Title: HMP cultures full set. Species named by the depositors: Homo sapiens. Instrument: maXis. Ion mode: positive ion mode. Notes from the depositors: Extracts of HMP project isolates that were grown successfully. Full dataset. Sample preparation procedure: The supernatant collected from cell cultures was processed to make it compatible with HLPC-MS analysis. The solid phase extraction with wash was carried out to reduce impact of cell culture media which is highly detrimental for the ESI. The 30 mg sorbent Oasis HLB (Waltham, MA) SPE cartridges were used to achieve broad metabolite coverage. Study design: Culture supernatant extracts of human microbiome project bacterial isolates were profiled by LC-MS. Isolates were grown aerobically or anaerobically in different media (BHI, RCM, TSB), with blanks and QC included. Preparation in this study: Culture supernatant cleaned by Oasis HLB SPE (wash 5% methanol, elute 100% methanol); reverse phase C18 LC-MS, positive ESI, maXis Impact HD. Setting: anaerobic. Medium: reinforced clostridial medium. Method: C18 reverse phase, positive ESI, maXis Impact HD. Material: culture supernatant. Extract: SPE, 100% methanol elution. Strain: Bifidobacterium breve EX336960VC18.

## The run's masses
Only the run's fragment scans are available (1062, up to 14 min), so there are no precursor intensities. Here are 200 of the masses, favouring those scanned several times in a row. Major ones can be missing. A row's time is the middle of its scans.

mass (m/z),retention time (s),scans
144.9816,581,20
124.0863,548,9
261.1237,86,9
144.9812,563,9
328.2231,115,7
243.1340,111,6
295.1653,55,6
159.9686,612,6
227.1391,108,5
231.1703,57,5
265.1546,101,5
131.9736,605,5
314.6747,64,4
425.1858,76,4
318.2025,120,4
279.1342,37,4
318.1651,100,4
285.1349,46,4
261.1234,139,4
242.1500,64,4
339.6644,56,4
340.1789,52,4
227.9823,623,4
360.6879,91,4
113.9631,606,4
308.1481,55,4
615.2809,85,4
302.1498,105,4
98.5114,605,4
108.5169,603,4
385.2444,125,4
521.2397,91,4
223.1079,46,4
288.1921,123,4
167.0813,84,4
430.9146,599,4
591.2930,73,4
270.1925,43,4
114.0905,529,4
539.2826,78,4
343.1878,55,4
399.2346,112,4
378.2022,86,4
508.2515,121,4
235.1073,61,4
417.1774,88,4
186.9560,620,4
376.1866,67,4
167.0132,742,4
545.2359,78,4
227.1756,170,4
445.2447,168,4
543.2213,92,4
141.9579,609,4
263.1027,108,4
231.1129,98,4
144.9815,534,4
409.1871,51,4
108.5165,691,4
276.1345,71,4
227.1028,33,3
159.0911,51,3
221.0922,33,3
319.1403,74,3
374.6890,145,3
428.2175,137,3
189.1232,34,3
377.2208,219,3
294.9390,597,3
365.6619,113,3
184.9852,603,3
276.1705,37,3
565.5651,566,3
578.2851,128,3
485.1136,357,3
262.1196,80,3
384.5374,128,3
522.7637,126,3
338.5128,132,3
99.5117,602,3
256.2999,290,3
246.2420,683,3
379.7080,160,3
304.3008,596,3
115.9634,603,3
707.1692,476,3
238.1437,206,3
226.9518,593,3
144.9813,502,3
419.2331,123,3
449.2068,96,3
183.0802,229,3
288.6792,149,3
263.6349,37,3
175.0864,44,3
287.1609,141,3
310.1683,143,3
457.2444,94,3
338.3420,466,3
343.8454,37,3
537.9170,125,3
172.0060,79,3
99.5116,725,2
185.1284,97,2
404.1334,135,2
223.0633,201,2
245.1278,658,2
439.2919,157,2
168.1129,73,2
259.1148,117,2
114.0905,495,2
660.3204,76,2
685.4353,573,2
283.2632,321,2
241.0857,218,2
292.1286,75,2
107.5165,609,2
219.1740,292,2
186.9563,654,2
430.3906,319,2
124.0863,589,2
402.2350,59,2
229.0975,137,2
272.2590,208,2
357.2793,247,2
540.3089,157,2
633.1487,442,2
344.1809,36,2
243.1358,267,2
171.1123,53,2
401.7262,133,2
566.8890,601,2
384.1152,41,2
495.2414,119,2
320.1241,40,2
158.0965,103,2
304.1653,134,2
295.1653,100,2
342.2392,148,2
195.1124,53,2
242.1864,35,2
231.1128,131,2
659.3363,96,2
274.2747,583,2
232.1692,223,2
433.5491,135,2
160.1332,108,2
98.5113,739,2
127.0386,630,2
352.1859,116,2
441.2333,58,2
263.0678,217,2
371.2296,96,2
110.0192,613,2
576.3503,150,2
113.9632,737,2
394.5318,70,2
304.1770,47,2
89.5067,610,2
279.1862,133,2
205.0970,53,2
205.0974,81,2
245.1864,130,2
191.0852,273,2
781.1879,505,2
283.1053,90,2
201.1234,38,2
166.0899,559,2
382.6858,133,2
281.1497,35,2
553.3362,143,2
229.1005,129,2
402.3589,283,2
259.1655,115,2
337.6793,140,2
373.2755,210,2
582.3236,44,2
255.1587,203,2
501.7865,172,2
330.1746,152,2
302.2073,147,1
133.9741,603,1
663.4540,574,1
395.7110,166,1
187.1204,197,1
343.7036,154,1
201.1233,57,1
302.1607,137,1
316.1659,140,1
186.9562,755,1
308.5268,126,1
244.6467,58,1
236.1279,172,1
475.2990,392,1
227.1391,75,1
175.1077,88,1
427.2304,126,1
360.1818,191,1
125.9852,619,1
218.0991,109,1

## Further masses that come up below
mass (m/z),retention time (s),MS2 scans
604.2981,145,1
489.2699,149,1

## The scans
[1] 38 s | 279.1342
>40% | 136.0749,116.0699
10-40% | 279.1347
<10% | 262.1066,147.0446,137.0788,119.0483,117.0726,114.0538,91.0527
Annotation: Putatively tyrosyl-proline (C14H18N2O4, [M+H]+): NC(Cc1ccc(O)cc1)C(=O)N1CCCC1C(=O)O. Belongs to Organic acids and derivatives / Carboxylic acids and derivatives.
Annotated peaks:
- m/z 279.1347 C14H19N2O4+ (precursor)
- m/z 262.1066 C14H16NO4+ (NH3 lost)
- m/z 147.0446 C9H7O2+
- m/z 136.0749 C8H10NO+ tyrosine immonium
- m/z 119.0483 C8H7O+
- m/z 116.0699 C5H10NO2+
- m/z 114.0538 C5H8NO2+
- m/z 91.0527 C7H7+ benzyl/tropylium

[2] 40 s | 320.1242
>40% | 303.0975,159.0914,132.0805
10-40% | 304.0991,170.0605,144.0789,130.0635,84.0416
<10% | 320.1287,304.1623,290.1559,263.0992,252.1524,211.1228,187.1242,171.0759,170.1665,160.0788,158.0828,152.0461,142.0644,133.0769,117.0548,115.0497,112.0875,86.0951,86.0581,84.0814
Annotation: Tentatively Tryptophyl-Aspartate, NC(Cc1c[nH]c2ccccc12)C(=O)NC(CC(=O)O)C(=O)O or a related isomer (C15H17N3O5, [M+H]+). Likely class: Carboxylic acids and derivatives.
Annotated peaks:
- m/z 303.0975 C15H15N2O5+ (NH3 lost)
- m/z 170.0605 C11H8NO+
- m/z 159.0914 C10H11N2+
- m/z 142.0644 C10H8N+
- m/z 132.0805 C9H10N+
- m/z 130.0635 C9H8N+
- m/z 115.0497 C4H7N2O2+
- m/z 112.0875 C5H10N3+
- m/z 86.0951 C5H12N+
- m/z 84.0814 C5H10N+

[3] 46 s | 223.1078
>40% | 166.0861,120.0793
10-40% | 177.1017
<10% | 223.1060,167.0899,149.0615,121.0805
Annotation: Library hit: Glycyl-L-phenylalanine; C11H14N2O3; [M+H]+; NCC(=O)NC(Cc1ccccc1)C(=O)O. (Organic acids and derivatives / Carboxylic acids and derivatives).
Annotated peaks:
- m/z 223.1060 C11H15N2O3+ (precursor)
- m/z 177.1017 C10H13N2O+ (CH2O2 lost)
- m/z 166.0861 C9H12NO2+ (C2H3NO lost)
- m/z 120.0793 C8H10N+ phenylalanine immonium

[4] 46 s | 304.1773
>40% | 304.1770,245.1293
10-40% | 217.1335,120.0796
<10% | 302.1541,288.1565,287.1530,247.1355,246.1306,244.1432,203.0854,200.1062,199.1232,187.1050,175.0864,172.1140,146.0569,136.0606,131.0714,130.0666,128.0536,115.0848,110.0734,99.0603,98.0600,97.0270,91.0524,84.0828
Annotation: [M+H]+ of C15H21N5O2; probably N=C(N)NCCCC1NC(=O)C(Cc2ccccc2)NC1=O or a near isomer. Likely class: Carboxylic acids and derivatives.
Annotated peaks:
- m/z 304.1770 C15H22N5O2+ (precursor)
- m/z 245.1293 C14H17N2O2+ (CH5N3 lost)
- m/z 244.1432 C14H18N3O+ (CH4N2O lost)
- m/z 217.1335 C13H17N2O+ (C2H5N3O lost)
- m/z 200.1062 C13H14NO+
- m/z 199.1232 C13H15N2+
- m/z 175.0864 C10H11N2O+
- m/z 136.0606 C5H6N5+
- m/z 120.0796 C8H10N+
- m/z 98.0600 C5H8NO+

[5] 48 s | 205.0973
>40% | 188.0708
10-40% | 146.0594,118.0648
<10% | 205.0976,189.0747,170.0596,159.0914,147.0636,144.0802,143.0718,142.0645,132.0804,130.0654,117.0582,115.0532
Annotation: C11H12N2O2, seen as [M+H]+. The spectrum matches Tryptophan, NC(Cc1c[nH]c2ccccc12)C(=O)O (MSI level 2). The spectrum does not separate it from O=C(O)CNCc1c[nH]c2ccccc12. Belongs to Organoheterocyclic compounds / Indoles and derivatives.
Annotated peaks:
- m/z 205.0976 C11H13N2O2+ (precursor)
- m/z 188.0708 C11H10NO2+ (NH3 lost)
- m/z 170.0596 C11H8NO+ (H2O + NH3 lost)
- m/z 159.0914 C10H11N2+ (CH2O2 lost)
- m/z 146.0594 C9H8NO+ (C2H5NO lost)
- m/z 144.0802 C10H10N+ (CH3NO2 lost)
- m/z 142.0645 C10H8N+ (CH5NO2 lost)
- m/z 132.0804 C9H10N+ (C2H3NO2 lost)
- m/z 130.0654 C9H8N+ (C2H5NO2 lost)
- m/z 118.0648 C8H8N+ (C3H5NO2 lost)
- m/z 115.0532 C9H7+ (C2H6N2O2 lost)

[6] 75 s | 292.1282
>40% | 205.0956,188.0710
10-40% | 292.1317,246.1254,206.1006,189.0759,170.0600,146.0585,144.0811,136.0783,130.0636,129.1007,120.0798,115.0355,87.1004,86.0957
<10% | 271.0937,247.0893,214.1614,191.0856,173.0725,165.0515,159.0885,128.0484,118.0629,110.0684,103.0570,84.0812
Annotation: [M+H]+ of C14H17N3O4; probably NC(CO)C(=O)NC(Cc1c[nH]c2ccccc12)C(=O)O or a near isomer. Likely class: Carboxylic acids and derivatives.
Annotated peaks:
- m/z 292.1317 C14H18N3O4+ (precursor)
- m/z 205.0956 C11H13N2O2+ (C3H5NO2 lost)
- m/z 188.0710 C11H10NO2+
- m/z 170.0600 C11H8NO+
- m/z 146.0585 C9H8NO+
- m/z 144.0811 C10H10N+
- m/z 130.0636 C9H8N+
- m/z 129.1007 C6H13N2O+
- m/z 128.0484 C9H6N+
- m/z 120.0798 C8H10N+
- m/z 86.0957 C5H12N+
- m/z 84.0812 C5H10N+

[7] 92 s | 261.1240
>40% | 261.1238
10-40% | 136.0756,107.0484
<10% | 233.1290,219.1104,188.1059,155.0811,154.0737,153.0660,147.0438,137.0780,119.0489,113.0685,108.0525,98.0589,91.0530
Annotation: [M+H]+ of C14H16N2O3. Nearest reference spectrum cyclo(tyrosyl-prolyl), O=C1C(Cc2ccc(O)cc2)N=C(O)C2CCCN12; the fit is partial, so an isomer is as likely. (Organic acids and derivatives / Carboxylic acids and derivatives).
Annotated peaks:
- m/z 261.1238 C14H17N2O3+ (precursor)
- m/z 233.1290 C13H17N2O2+ (CO lost)
- m/z 188.1059 C12H14NO+ (C2H3NO2 lost)
- m/z 155.0811 C7H11N2O2+
- m/z 154.0737 C7H10N2O2+•
- m/z 153.0660 C7H9N2O2+
- m/z 147.0438 C9H7O2+
- m/z 136.0756 C8H10NO+
- m/z 119.0489 C8H7O+
- m/z 107.0484 C7H7O+
- m/z 98.0589 C5H8NO+
- m/z 91.0530 C7H7+

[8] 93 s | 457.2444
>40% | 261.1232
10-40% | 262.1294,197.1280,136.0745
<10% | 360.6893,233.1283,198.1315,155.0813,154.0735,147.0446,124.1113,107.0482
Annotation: Tentatively Mabetailiamide, CC(C)C1NC(=O)C2CCCN2C(=O)C(Cc2ccc(O)cc2)NC(=O)C2CCCN2C1=O or a related isomer (C24H32N4O5, [M+H]+). Likely class: Carboxylic acids and derivatives.
Annotated peaks:
- m/z 261.1232 C14H17N2O3+
- m/z 197.1280 C10H17N2O2+
- m/z 155.0813 C7H11N2O2+
- m/z 147.0446 C9H7O2+
- m/z 136.0745 C8H10NO+
- m/z 107.0482 C7H7O+

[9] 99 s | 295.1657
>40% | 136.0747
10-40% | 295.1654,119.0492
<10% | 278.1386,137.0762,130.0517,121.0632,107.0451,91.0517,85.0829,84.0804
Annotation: Formula C15H22N2O4, ion [M+H]+. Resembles H-Tyr-Leu-OH (c1cc(CC(N)C(=O)NC(CC(C)C)C(=O)O)ccc1O) but not peak for peak; possibly an isomer. Ambiguous: H-Tyr-Ile-OH (CCC(C)C(NC(=O)C(N)Cc1ccc(O)cc1)C(=O)O) fits too. Compound class: Carboxylic acids and derivatives.
Annotated peaks:
- m/z 295.1654 C15H23N2O4+ (precursor)
- m/z 278.1386 C15H20NO4+ (NH3 lost)
- m/z 136.0747 C8H10NO+
- m/z 121.0632 C8H9O+
- m/z 119.0492 C8H7O+

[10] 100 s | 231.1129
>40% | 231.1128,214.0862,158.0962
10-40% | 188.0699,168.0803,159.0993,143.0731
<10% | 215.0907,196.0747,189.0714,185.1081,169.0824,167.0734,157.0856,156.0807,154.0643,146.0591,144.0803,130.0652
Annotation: C13H14N2O2, seen as [M+H]+. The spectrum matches Tetrahydroharman-3-carboxylic acid, CC1NC(C(=O)O)Cc2c1[nH]c1ccccc21 (MSI level 2). Compound class: Alkaloids and derivatives > Harmala alkaloids.
Annotated peaks:
- m/z 231.1128 C13H15N2O2+ (precursor)
- m/z 214.0862 C13H12NO2+ (NH3 lost)
- m/z 196.0747 C13H10NO+ (H2O + NH3 lost)
- m/z 188.0699 C11H10NO2+ (C2H5N lost)
- m/z 168.0803 C12H10N+ (CH5NO2 lost)
- m/z 158.0962 C11H12N+ (C2H3NO2 lost)
- m/z 154.0643 C11H8N+ (C2H7NO2 lost)
- m/z 146.0591 C9H8NO+ (C4H7NO lost)
- m/z 144.0803 C10H10N+ (C3H5NO2 lost)
- m/z 143.0731 C10H9N+•
- m/z 130.0652 C9H8N+ indolylmethyl (quinolinium)

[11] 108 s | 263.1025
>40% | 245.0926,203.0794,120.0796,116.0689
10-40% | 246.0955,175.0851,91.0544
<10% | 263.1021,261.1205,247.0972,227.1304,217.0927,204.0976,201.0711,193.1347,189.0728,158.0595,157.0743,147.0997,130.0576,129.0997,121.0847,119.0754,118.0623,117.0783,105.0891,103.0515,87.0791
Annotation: Tentatively O=C(O)CC1NC(=O)C(Cc2ccccc2)NC1=O or a related isomer (C13H14N2O4, [M+H]+). Likely class: Carboxylic acids and derivatives.
Annotated peaks:
- m/z 263.1021 C13H15N2O4+ (precursor)
- m/z 245.0926 C13H13N2O3+ (H2O lost)
- m/z 203.0794 C11H11N2O2+ (C2H4O2 lost)
- m/z 175.0851 C10H11N2O+ (C3H4O3 lost)
- m/z 158.0595 C10H8NO+
- m/z 157.0743 C10H9N2+
- m/z 120.0796 C8H10N+
- m/z 91.0544 C7H7+
- m/z 87.0791 C5H11O+

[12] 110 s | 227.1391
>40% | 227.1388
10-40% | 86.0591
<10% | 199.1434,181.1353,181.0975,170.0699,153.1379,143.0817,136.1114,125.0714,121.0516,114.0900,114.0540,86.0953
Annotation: C11H18N2O3, seen as [M+H]+. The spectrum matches cyclo(L-Leu-L-4-Hyp), CC(C)CC1NC(=O)C2CC(O)CN2C1=O (MSI level 2). Stereochemistry is not determined. (Carboxylic acids and derivatives).
Annotated peaks:
- m/z 227.1388 C11H19N2O3+ (precursor)
- m/z 199.1434 C10H19N2O2+ (CO lost)
- m/z 153.1379 C9H17N2+ (C2H2O3 lost)
- m/z 143.0817 C6H11N2O2+ (C5H8O lost)
- m/z 136.1114 C9H14N+ (C2H5NO3 lost)
- m/z 114.0900 C6H12NO+
- m/z 114.0540 C5H8NO2+
- m/z 86.0953 C5H12N+
- m/z 86.0591 C4H8NO+

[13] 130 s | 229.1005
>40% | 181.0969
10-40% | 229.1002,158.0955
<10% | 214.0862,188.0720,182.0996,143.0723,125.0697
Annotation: Tentatively cyclo(methionylpropyl), CSCCC1NC(=O)C2CCCN2C1=O or a related isomer (C10H16N2O2S, [M+H]+). Likely class: Carboxylic acids and derivatives.
Annotated peaks:
- m/z 229.1002 C10H17N2O2S+ (precursor)
- m/z 181.0969 C9H13N2O2+ (CH4S lost)
- m/z 125.0697 C6H9N2O+

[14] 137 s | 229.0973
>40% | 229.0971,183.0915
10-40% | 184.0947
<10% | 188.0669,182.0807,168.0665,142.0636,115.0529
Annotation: [M+H]+ of C13H12N2O2, probably CC1=NC(C(=O)O)Cc2c1[nH]c1ccccc21.
Chance of each structure for C13H12N2O2 [M+H]+:
- 0.72 CC1=NC(C(=O)O)Cc2c1[nH]c1ccccc21
- 0.28 something else
Annotated peaks:
- m/z 229.0971 C13H13N2O2+ (precursor)
- m/z 183.0915 C12H11N2+ (CH2O2 lost)
- m/z 142.0636 C10H8N+ (C3H5NO2 lost)
- m/z 115.0529 C9H7+

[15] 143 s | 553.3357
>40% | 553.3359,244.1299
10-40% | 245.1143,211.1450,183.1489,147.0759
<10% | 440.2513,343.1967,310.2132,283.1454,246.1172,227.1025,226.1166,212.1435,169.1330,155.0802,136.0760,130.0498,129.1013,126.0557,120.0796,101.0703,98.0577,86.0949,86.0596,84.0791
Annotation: Tentatively CC(C)CC(N)C(=O)N1CCCC1C(=O)NC(C(=O)N1CCCC1C(=O)NC(CCC(N)=O)C(=O)O)C(C)C or a related isomer (C26H44N6O7, [M+H]+).
Annotated peaks:
- m/z 553.3359 C26H45N6O7+ (precursor)
- m/z 343.1967 C15H27N4O5+
- m/z 211.1450 C11H19N2O2+
- m/z 183.1489 C10H19N2O+
- m/z 169.1330 C9H17N2O+
- m/z 147.0759 C5H11N2O3+
- m/z 136.0760 C8H10NO+
- m/z 130.0498 C5H8NO3+
- m/z 120.0796 C8H10N+
- m/z 86.0949 C5H12N+

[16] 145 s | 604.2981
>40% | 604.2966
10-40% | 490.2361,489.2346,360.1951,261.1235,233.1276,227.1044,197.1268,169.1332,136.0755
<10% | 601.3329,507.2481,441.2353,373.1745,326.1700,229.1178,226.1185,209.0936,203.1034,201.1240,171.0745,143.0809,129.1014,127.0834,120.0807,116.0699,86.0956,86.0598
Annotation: [M+H]+ of C29H41N5O9; probably beta-casochemotide-1, CC(C)C(NC(=O)C1CCCN1C(=O)C(N)Cc1ccc(O)cc1)C(=O)NC(CCC(=O)O)C(=O)N1CCCC1C(=O)O or a near isomer. Likely class: Polypeptides.
Annotated peaks:
- m/z 604.2966 C29H42N5O9+ (precursor)
- m/z 489.2346 C24H33N4O7+
- m/z 373.1745 C20H25N2O5+
- m/z 326.1700 C15H24N3O5+
- m/z 261.1235 C14H17N2O3+
- m/z 233.1276 C13H17N2O2+
- m/z 229.1178 C10H17N2O4+
- m/z 226.1185 C10H16N3O3+
- m/z 203.1034 C8H15N2O4+
- m/z 201.1240 C9H17N2O3+
- m/z 197.1268 C10H17N2O2+
- m/z 171.0745 C5H9N5O2+•
- m/z 169.1332 C9H17N2O+
- m/z 143.0809 C6H11N2O2+
- m/z 136.0755 C8H10NO+
- m/z 129.1014 C6H13N2O+
- m/z 120.0807 C8H10N+
- m/z 116.0699 C5H10NO2+
- m/z 86.0956 C5H12N+
- m/z 86.0598 C4H8NO+

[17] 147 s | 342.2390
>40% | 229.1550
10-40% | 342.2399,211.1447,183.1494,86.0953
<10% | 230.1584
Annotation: Putatively diprotin A (C17H31N3O4, [M+H]+): CCC(C)C(N)C(=O)N1CCCC1C(=O)NC(C(=O)O)C(C)CC A positional isomer or stereoisomer could give the same spectrum. Class: Carboxylic acids and derivatives.
Annotated peaks:
- m/z 342.2399 C17H32N3O4+ (precursor)
- m/z 229.1550 C11H21N2O3+
- m/z 211.1447 C11H19N2O2+
- m/z 183.1494 C10H19N2O+
- m/z 86.0953 C5H12N+

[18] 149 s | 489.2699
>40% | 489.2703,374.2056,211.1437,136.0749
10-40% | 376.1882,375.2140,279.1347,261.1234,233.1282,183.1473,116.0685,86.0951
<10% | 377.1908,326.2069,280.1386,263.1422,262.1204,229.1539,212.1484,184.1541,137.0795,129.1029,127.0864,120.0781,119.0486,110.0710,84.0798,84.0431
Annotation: Tentatively CC(C)CC(N)C(=O)N1CCCC1C(=O)NC(Cc1ccc(O)cc1)C(=O)N1CCCC1C(=O)O or a related isomer (C25H36N4O6, [M+H]+). Likely class: Polypeptides.
Chance of each structure for C25H36N4O6 [M+H]+:
- 0.34 CC(C)CC(N)C(=O)N1CCCC1C(=O)NC(Cc1ccc(O)cc1)C(=O)N1CCCC1C(=O)O
- 0.06 CCC(C)C(N)C(=O)N1CCCC1C(=O)NC(Cc1ccc(O)cc1)C(=O)N1CCCC1C(=O)O (in silico)
- 0.60 something else
Annotated peaks:
- m/z 489.2703 C25H37N4O6+ (precursor)
- m/z 374.2056 C20H28N3O4+
- m/z 326.2069 C16H28N3O4+
- m/z 279.1347 C14H19N2O4+
- m/z 263.1422 C19H19O+
- m/z 261.1234 C14H17N2O3+
- m/z 233.1282 C13H17N2O2+
- m/z 229.1539 C11H21N2O3+
- m/z 211.1437 C11H19N2O2+
- m/z 183.1473 C10H19N2O+
- m/z 136.0749 C8H10NO+
- m/z 129.1029 C6H13N2O+
- m/z 127.0864 C6H11N2O+
- m/z 119.0486 C8H7O+
- m/z 110.0710 C5H8N3+
- m/z 86.0951 C5H12N+
- m/z 84.0798 C5H10N+

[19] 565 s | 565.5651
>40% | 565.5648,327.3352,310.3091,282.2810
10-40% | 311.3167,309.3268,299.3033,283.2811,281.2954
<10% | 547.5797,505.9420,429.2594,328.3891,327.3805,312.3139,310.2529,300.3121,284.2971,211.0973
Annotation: [M+H]+ of C36H72N2O2; probably N-[2-(hexadecanoylamino)ethyl]octadecanamide, CCCCCCCCCCCCCCCCCC(=O)NCCNC(=O)CCCCCCCCCCCCCCC or a near isomer.
Annotated peaks:
- m/z 565.5648 C36H73N2O2+ (precursor)
- m/z 327.3352 C20H43N2O+
- m/z 310.3091 C20H40NO+
- m/z 309.3268 C20H41N2+
- m/z 299.3033 C18H39N2O+
- m/z 281.2954 C18H37N2+

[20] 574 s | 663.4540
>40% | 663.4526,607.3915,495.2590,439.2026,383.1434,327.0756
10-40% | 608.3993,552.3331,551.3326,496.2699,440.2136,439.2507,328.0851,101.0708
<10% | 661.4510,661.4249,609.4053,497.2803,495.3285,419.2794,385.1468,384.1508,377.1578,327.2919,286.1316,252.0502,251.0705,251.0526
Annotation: Tentatively Tris(2,4-di-tert-butylphenyl)phosphate, CC(C)(C)c1ccc(OP(=O)(Oc2ccc(C(C)(C)C)cc2C(C)(C)C)Oc2ccc(C(C)(C)C)cc2C(C)(C)C)c(C(C)(C)C)c1 (C42H63O4P, [M+H]+). Likely class: Organic phosphoric acids and derivatives.
Chance of each structure for C42H63O4P [M+H]+:
- 0.59 Tris(2,4-di-tert-butylphenyl)phosphate, CC(C)(C)c1ccc(OP(=O)(Oc2ccc(C(C)(C)C)cc2C(C)(C)C)Oc2ccc(C(C)(C)C)cc2C(C)(C)C)c(C(C)(C)C)c1
- 0.41 something else
Annotated peaks:
- m/z 608.3993 C38H57O4P+•
- m/z 607.3915 C38H56O4P+ (C4H8 lost)
- m/z 552.3331 C34H49O4P+•
- m/z 497.2803 C30H42O4P+
- m/z 496.2699 C30H41O4P+•
- m/z 439.2026 C26H32O4P+
- m/z 327.0756 C18H16O4P+

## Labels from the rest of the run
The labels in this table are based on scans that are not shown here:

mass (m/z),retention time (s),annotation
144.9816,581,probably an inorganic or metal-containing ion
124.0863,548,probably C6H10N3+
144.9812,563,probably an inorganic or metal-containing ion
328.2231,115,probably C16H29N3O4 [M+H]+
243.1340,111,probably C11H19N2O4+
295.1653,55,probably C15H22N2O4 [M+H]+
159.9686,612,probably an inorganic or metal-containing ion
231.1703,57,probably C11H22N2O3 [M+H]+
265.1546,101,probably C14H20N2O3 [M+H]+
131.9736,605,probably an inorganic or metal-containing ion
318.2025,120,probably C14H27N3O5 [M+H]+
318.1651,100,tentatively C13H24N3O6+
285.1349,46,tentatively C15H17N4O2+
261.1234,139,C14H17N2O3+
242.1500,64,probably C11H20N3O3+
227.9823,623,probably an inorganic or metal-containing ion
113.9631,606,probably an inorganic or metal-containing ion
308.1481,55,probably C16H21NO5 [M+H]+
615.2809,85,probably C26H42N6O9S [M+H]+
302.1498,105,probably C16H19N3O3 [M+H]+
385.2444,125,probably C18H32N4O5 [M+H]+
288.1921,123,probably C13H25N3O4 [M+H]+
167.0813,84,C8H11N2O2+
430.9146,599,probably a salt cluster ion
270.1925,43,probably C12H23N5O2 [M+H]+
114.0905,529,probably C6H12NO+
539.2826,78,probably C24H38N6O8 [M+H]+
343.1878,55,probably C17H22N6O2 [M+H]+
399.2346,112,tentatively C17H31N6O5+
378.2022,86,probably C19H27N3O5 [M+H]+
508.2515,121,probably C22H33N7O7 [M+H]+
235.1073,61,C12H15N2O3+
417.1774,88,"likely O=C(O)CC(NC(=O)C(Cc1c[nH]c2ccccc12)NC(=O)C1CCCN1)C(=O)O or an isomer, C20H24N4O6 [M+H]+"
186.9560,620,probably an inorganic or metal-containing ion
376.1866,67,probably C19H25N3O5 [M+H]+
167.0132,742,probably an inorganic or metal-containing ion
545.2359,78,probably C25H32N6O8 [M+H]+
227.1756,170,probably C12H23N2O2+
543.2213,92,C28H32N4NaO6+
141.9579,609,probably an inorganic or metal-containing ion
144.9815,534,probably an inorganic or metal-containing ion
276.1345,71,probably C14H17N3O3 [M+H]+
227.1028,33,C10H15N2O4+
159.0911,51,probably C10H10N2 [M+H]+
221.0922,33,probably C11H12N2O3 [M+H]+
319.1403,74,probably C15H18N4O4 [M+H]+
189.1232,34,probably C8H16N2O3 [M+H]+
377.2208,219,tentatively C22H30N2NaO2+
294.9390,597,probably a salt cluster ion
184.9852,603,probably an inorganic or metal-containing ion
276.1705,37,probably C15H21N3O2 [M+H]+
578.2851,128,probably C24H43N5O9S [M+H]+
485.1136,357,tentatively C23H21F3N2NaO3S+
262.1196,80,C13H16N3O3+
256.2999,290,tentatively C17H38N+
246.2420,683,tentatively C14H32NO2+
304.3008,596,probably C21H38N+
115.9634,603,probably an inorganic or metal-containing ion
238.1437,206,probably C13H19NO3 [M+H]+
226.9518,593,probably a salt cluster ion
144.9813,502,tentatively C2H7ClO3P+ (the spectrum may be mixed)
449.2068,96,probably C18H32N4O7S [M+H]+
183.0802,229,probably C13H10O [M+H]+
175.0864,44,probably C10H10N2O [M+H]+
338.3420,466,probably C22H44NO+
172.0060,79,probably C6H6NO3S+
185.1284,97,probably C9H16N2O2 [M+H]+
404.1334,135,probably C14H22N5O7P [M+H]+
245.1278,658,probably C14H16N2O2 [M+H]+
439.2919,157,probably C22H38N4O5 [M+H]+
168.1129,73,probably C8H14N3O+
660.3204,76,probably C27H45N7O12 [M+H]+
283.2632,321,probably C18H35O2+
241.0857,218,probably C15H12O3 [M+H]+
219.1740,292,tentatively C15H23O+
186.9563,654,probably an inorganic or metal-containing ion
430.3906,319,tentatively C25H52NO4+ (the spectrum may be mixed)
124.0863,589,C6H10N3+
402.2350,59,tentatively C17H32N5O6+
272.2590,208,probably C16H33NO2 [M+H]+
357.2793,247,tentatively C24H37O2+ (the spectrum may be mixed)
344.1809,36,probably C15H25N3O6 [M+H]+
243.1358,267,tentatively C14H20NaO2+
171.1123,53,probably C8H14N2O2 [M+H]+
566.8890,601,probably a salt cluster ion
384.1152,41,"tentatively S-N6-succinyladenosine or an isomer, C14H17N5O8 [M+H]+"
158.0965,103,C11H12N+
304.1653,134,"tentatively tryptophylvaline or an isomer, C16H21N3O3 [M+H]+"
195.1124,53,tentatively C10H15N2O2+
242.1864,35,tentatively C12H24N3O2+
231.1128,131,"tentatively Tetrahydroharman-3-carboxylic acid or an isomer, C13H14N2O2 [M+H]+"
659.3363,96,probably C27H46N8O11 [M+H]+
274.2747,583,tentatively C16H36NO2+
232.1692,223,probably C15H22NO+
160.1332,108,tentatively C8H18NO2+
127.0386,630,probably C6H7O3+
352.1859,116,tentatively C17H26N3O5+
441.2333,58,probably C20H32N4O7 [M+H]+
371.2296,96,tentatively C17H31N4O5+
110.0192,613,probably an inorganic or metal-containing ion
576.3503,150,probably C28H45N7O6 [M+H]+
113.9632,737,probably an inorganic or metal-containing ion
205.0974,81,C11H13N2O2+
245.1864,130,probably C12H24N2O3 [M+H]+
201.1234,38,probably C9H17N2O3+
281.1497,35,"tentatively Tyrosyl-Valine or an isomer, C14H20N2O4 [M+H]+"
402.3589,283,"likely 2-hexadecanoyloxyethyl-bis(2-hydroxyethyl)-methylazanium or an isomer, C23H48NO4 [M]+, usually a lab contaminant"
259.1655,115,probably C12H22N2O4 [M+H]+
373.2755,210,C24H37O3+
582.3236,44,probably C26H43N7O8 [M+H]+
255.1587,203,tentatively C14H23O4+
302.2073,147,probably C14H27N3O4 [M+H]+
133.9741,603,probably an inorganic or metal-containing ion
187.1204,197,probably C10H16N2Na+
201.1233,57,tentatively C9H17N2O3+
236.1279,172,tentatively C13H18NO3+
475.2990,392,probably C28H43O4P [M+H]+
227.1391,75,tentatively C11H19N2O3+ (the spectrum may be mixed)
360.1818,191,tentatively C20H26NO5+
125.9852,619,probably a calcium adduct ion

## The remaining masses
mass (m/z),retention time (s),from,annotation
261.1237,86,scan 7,"tentatively cyclo(tyrosyl-prolyl) or an isomer, C14H16N2O3 [M+H]+"
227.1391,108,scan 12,"putatively cyclo(L-Leu-L-4-Hyp) or an isomer, C11H18N2O3 [M+H]+"
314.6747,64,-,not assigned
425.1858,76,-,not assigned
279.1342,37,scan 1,"putatively tyrosyl-proline, C14H18N2O4 [M+H]+"
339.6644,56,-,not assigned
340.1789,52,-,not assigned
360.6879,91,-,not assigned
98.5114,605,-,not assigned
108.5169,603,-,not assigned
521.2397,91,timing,probably [2M+H]+ of the molecule that gives 261.1237 (tentatively cyclo(tyrosyl-prolyl) or an isomer)
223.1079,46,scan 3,"putatively Glycyl-L-phenylalanine, C11H14N2O3 [M+H]+"
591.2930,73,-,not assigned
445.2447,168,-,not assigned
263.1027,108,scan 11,"tentatively O=C(O)CC1NC(=O)C(Cc2ccccc2)NC1=O or an isomer, C13H14N2O4 [M+H]+"
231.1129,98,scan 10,"putatively Tetrahydroharman-3-carboxylic acid, C13H14N2O2 [M+H]+"
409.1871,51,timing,probably [2M+H]+ of the molecule that gives 205.0970 (putatively Tryptophan or an isomer)
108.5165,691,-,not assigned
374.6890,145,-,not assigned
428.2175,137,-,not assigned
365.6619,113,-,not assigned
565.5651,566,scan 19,"likely N-[2-(hexadecanoylamino)ethyl]octadecanamide or an isomer, C36H72N2O2 [M+H]+, usually a lab contaminant"
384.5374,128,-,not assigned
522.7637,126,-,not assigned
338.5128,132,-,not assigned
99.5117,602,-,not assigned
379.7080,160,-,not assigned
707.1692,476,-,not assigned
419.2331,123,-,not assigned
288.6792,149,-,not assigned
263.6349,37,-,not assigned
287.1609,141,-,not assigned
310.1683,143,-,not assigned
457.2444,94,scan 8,"tentatively Mabetailiamide or an isomer, C24H32N4O5 [M+H]+"
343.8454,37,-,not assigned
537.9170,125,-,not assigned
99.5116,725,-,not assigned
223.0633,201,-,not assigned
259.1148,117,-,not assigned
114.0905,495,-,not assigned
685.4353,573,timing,"probably [M+Na]+ of the molecule that gives 663.4540 (tentatively Tris(2,4-di-tert-butylphenyl)phosphate), usually a lab contaminant"
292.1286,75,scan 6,"likely NC(CO)C(=O)NC(Cc1c[nH]c2ccccc12)C(=O)O or an isomer, C14H17N3O4 [M+H]+"
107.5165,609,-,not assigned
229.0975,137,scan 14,"likely CC1=NC(C(=O)O)Cc2c1[nH]c1ccccc21, C13H12N2O2 [M+H]+"
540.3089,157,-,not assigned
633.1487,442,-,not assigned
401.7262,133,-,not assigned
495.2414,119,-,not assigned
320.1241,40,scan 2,"tentatively Tryptophyl-Aspartate or an isomer, C15H17N3O5 [M+H]+"
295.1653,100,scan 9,"tentatively H-Tyr-Leu-OH or an isomer, C15H22N2O4 [M+H]+"
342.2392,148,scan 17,"putatively diprotin A or an isomer, C17H31N3O4 [M+H]+"
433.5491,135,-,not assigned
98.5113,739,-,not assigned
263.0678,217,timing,probably [M+Na]+ of the molecule that gives 241.0857 (C15H12O3)
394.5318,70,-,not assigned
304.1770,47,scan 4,"likely N=C(N)NCCCC1NC(=O)C(Cc2ccccc2)NC1=O or an isomer, C15H21N5O2 [M+H]+"
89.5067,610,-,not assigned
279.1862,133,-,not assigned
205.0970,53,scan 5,"putatively Tryptophan or an isomer, C11H12N2O2 [M+H]+"
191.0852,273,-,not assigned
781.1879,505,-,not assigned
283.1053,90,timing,probably [M+Na]+ of the molecule that gives 261.1237 (tentatively cyclo(tyrosyl-prolyl) or an isomer)
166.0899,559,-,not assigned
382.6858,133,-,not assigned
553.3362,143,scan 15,"tentatively CC(C)CC(N)C(=O)N1CCCC1C(=O)NC(C(=O)N1CCCC1C(=O)NC(CCC(N)=O)C(=O)O)C(C)C or an isomer, C26H44N6O7 [M+H]+"
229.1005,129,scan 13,"tentatively cyclo(methionylpropyl) or an isomer, C10H16N2O2S [M+H]+"
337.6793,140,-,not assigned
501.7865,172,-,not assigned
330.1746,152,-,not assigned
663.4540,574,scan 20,"tentatively Tris(2,4-di-tert-butylphenyl)phosphate, C42H63O4P [M+H]+, usually a lab contaminant"
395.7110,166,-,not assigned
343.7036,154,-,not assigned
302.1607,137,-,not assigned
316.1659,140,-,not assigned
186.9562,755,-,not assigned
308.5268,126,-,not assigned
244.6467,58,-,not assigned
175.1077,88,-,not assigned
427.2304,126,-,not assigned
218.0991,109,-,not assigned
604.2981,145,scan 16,"likely beta-casochemotide-1 or an isomer, C29H41N5O9 [M+H]+"
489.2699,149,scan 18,"tentatively CC(C)CC(N)C(=O)N1CCCC1C(=O)NC(Cc1ccc(O)cc1)C(=O)N1CCCC1C(=O)O or an isomer, C25H36N4O6 [M+H]+"

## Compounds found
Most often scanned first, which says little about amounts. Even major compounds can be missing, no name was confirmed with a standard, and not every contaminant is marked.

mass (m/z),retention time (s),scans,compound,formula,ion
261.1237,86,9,tentatively cyclo(tyrosyl-prolyl) or an isomer,C14H16N2O3,[M+H]+
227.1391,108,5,putatively cyclo(L-Leu-L-4-Hyp) or an isomer,C11H18N2O3,[M+H]+
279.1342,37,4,putatively tyrosyl-proline,C14H18N2O4,[M+H]+
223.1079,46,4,putatively Glycyl-L-phenylalanine,C11H14N2O3,[M+H]+
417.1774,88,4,likely O=C(O)CC(NC(=O)C(Cc1c[nH]c2ccccc12)NC(=O)C1CCCN1)C(=O)O or an isomer,C20H24N4O6,[M+H]+
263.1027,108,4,tentatively O=C(O)CC1NC(=O)C(Cc2ccccc2)NC1=O or an isomer,C13H14N2O4,[M+H]+
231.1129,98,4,putatively Tetrahydroharman-3-carboxylic acid,C13H14N2O2,[M+H]+
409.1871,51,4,putatively Tryptophan or an isomer,C11H12N2O2,probably [2M+H]+
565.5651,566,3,"likely N-[2-(hexadecanoylamino)ethyl]octadecanamide or an isomer, usually a lab contaminant",C36H72N2O2,[M+H]+
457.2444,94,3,tentatively Mabetailiamide or an isomer,C24H32N4O5,[M+H]+
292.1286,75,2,likely NC(CO)C(=O)NC(Cc1c[nH]c2ccccc12)C(=O)O or an isomer,C14H17N3O4,[M+H]+
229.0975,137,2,likely CC1=NC(C(=O)O)Cc2c1[nH]c1ccccc21,C13H12N2O2,[M+H]+
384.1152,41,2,tentatively S-N6-succinyladenosine or an isomer,C14H17N5O8,[M+H]+
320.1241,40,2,tentatively Tryptophyl-Aspartate or an isomer,C15H17N3O5,[M+H]+
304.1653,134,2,tentatively tryptophylvaline or an isomer,C16H21N3O3,[M+H]+
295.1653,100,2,tentatively H-Tyr-Leu-OH or an isomer,C15H22N2O4,[M+H]+
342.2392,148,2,putatively diprotin A or an isomer,C17H31N3O4,[M+H]+
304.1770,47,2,likely N=C(N)NCCCC1NC(=O)C(Cc2ccccc2)NC1=O or an isomer,C15H21N5O2,[M+H]+
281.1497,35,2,tentatively Tyrosyl-Valine or an isomer,C14H20N2O4,[M+H]+
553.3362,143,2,tentatively CC(C)CC(N)C(=O)N1CCCC1C(=O)NC(C(=O)N1CCCC1C(=O)NC(CCC(N)=O)C(=O)O)C(C)C or an isomer,C26H44N6O7,[M+H]+
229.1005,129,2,tentatively cyclo(methionylpropyl) or an isomer,C10H16N2O2S,[M+H]+
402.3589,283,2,"likely 2-hexadecanoyloxyethyl-bis(2-hydroxyethyl)-methylazanium or an isomer, usually a lab contaminant",C23H48NO4,[M]+
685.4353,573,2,"tentatively Tris(2,4-di-tert-butylphenyl)phosphate, usually a lab contaminant",C42H63O4P,probably [M+Na]+
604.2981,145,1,likely beta-casochemotide-1 or an isomer,C29H41N5O9,[M+H]+
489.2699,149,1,tentatively CC(C)CC(N)C(=O)N1CCCC1C(=O)NC(Cc1ccc(O)cc1)C(=O)N1CCCC1C(=O)O or an isomer,C25H36N4O6,[M+H]+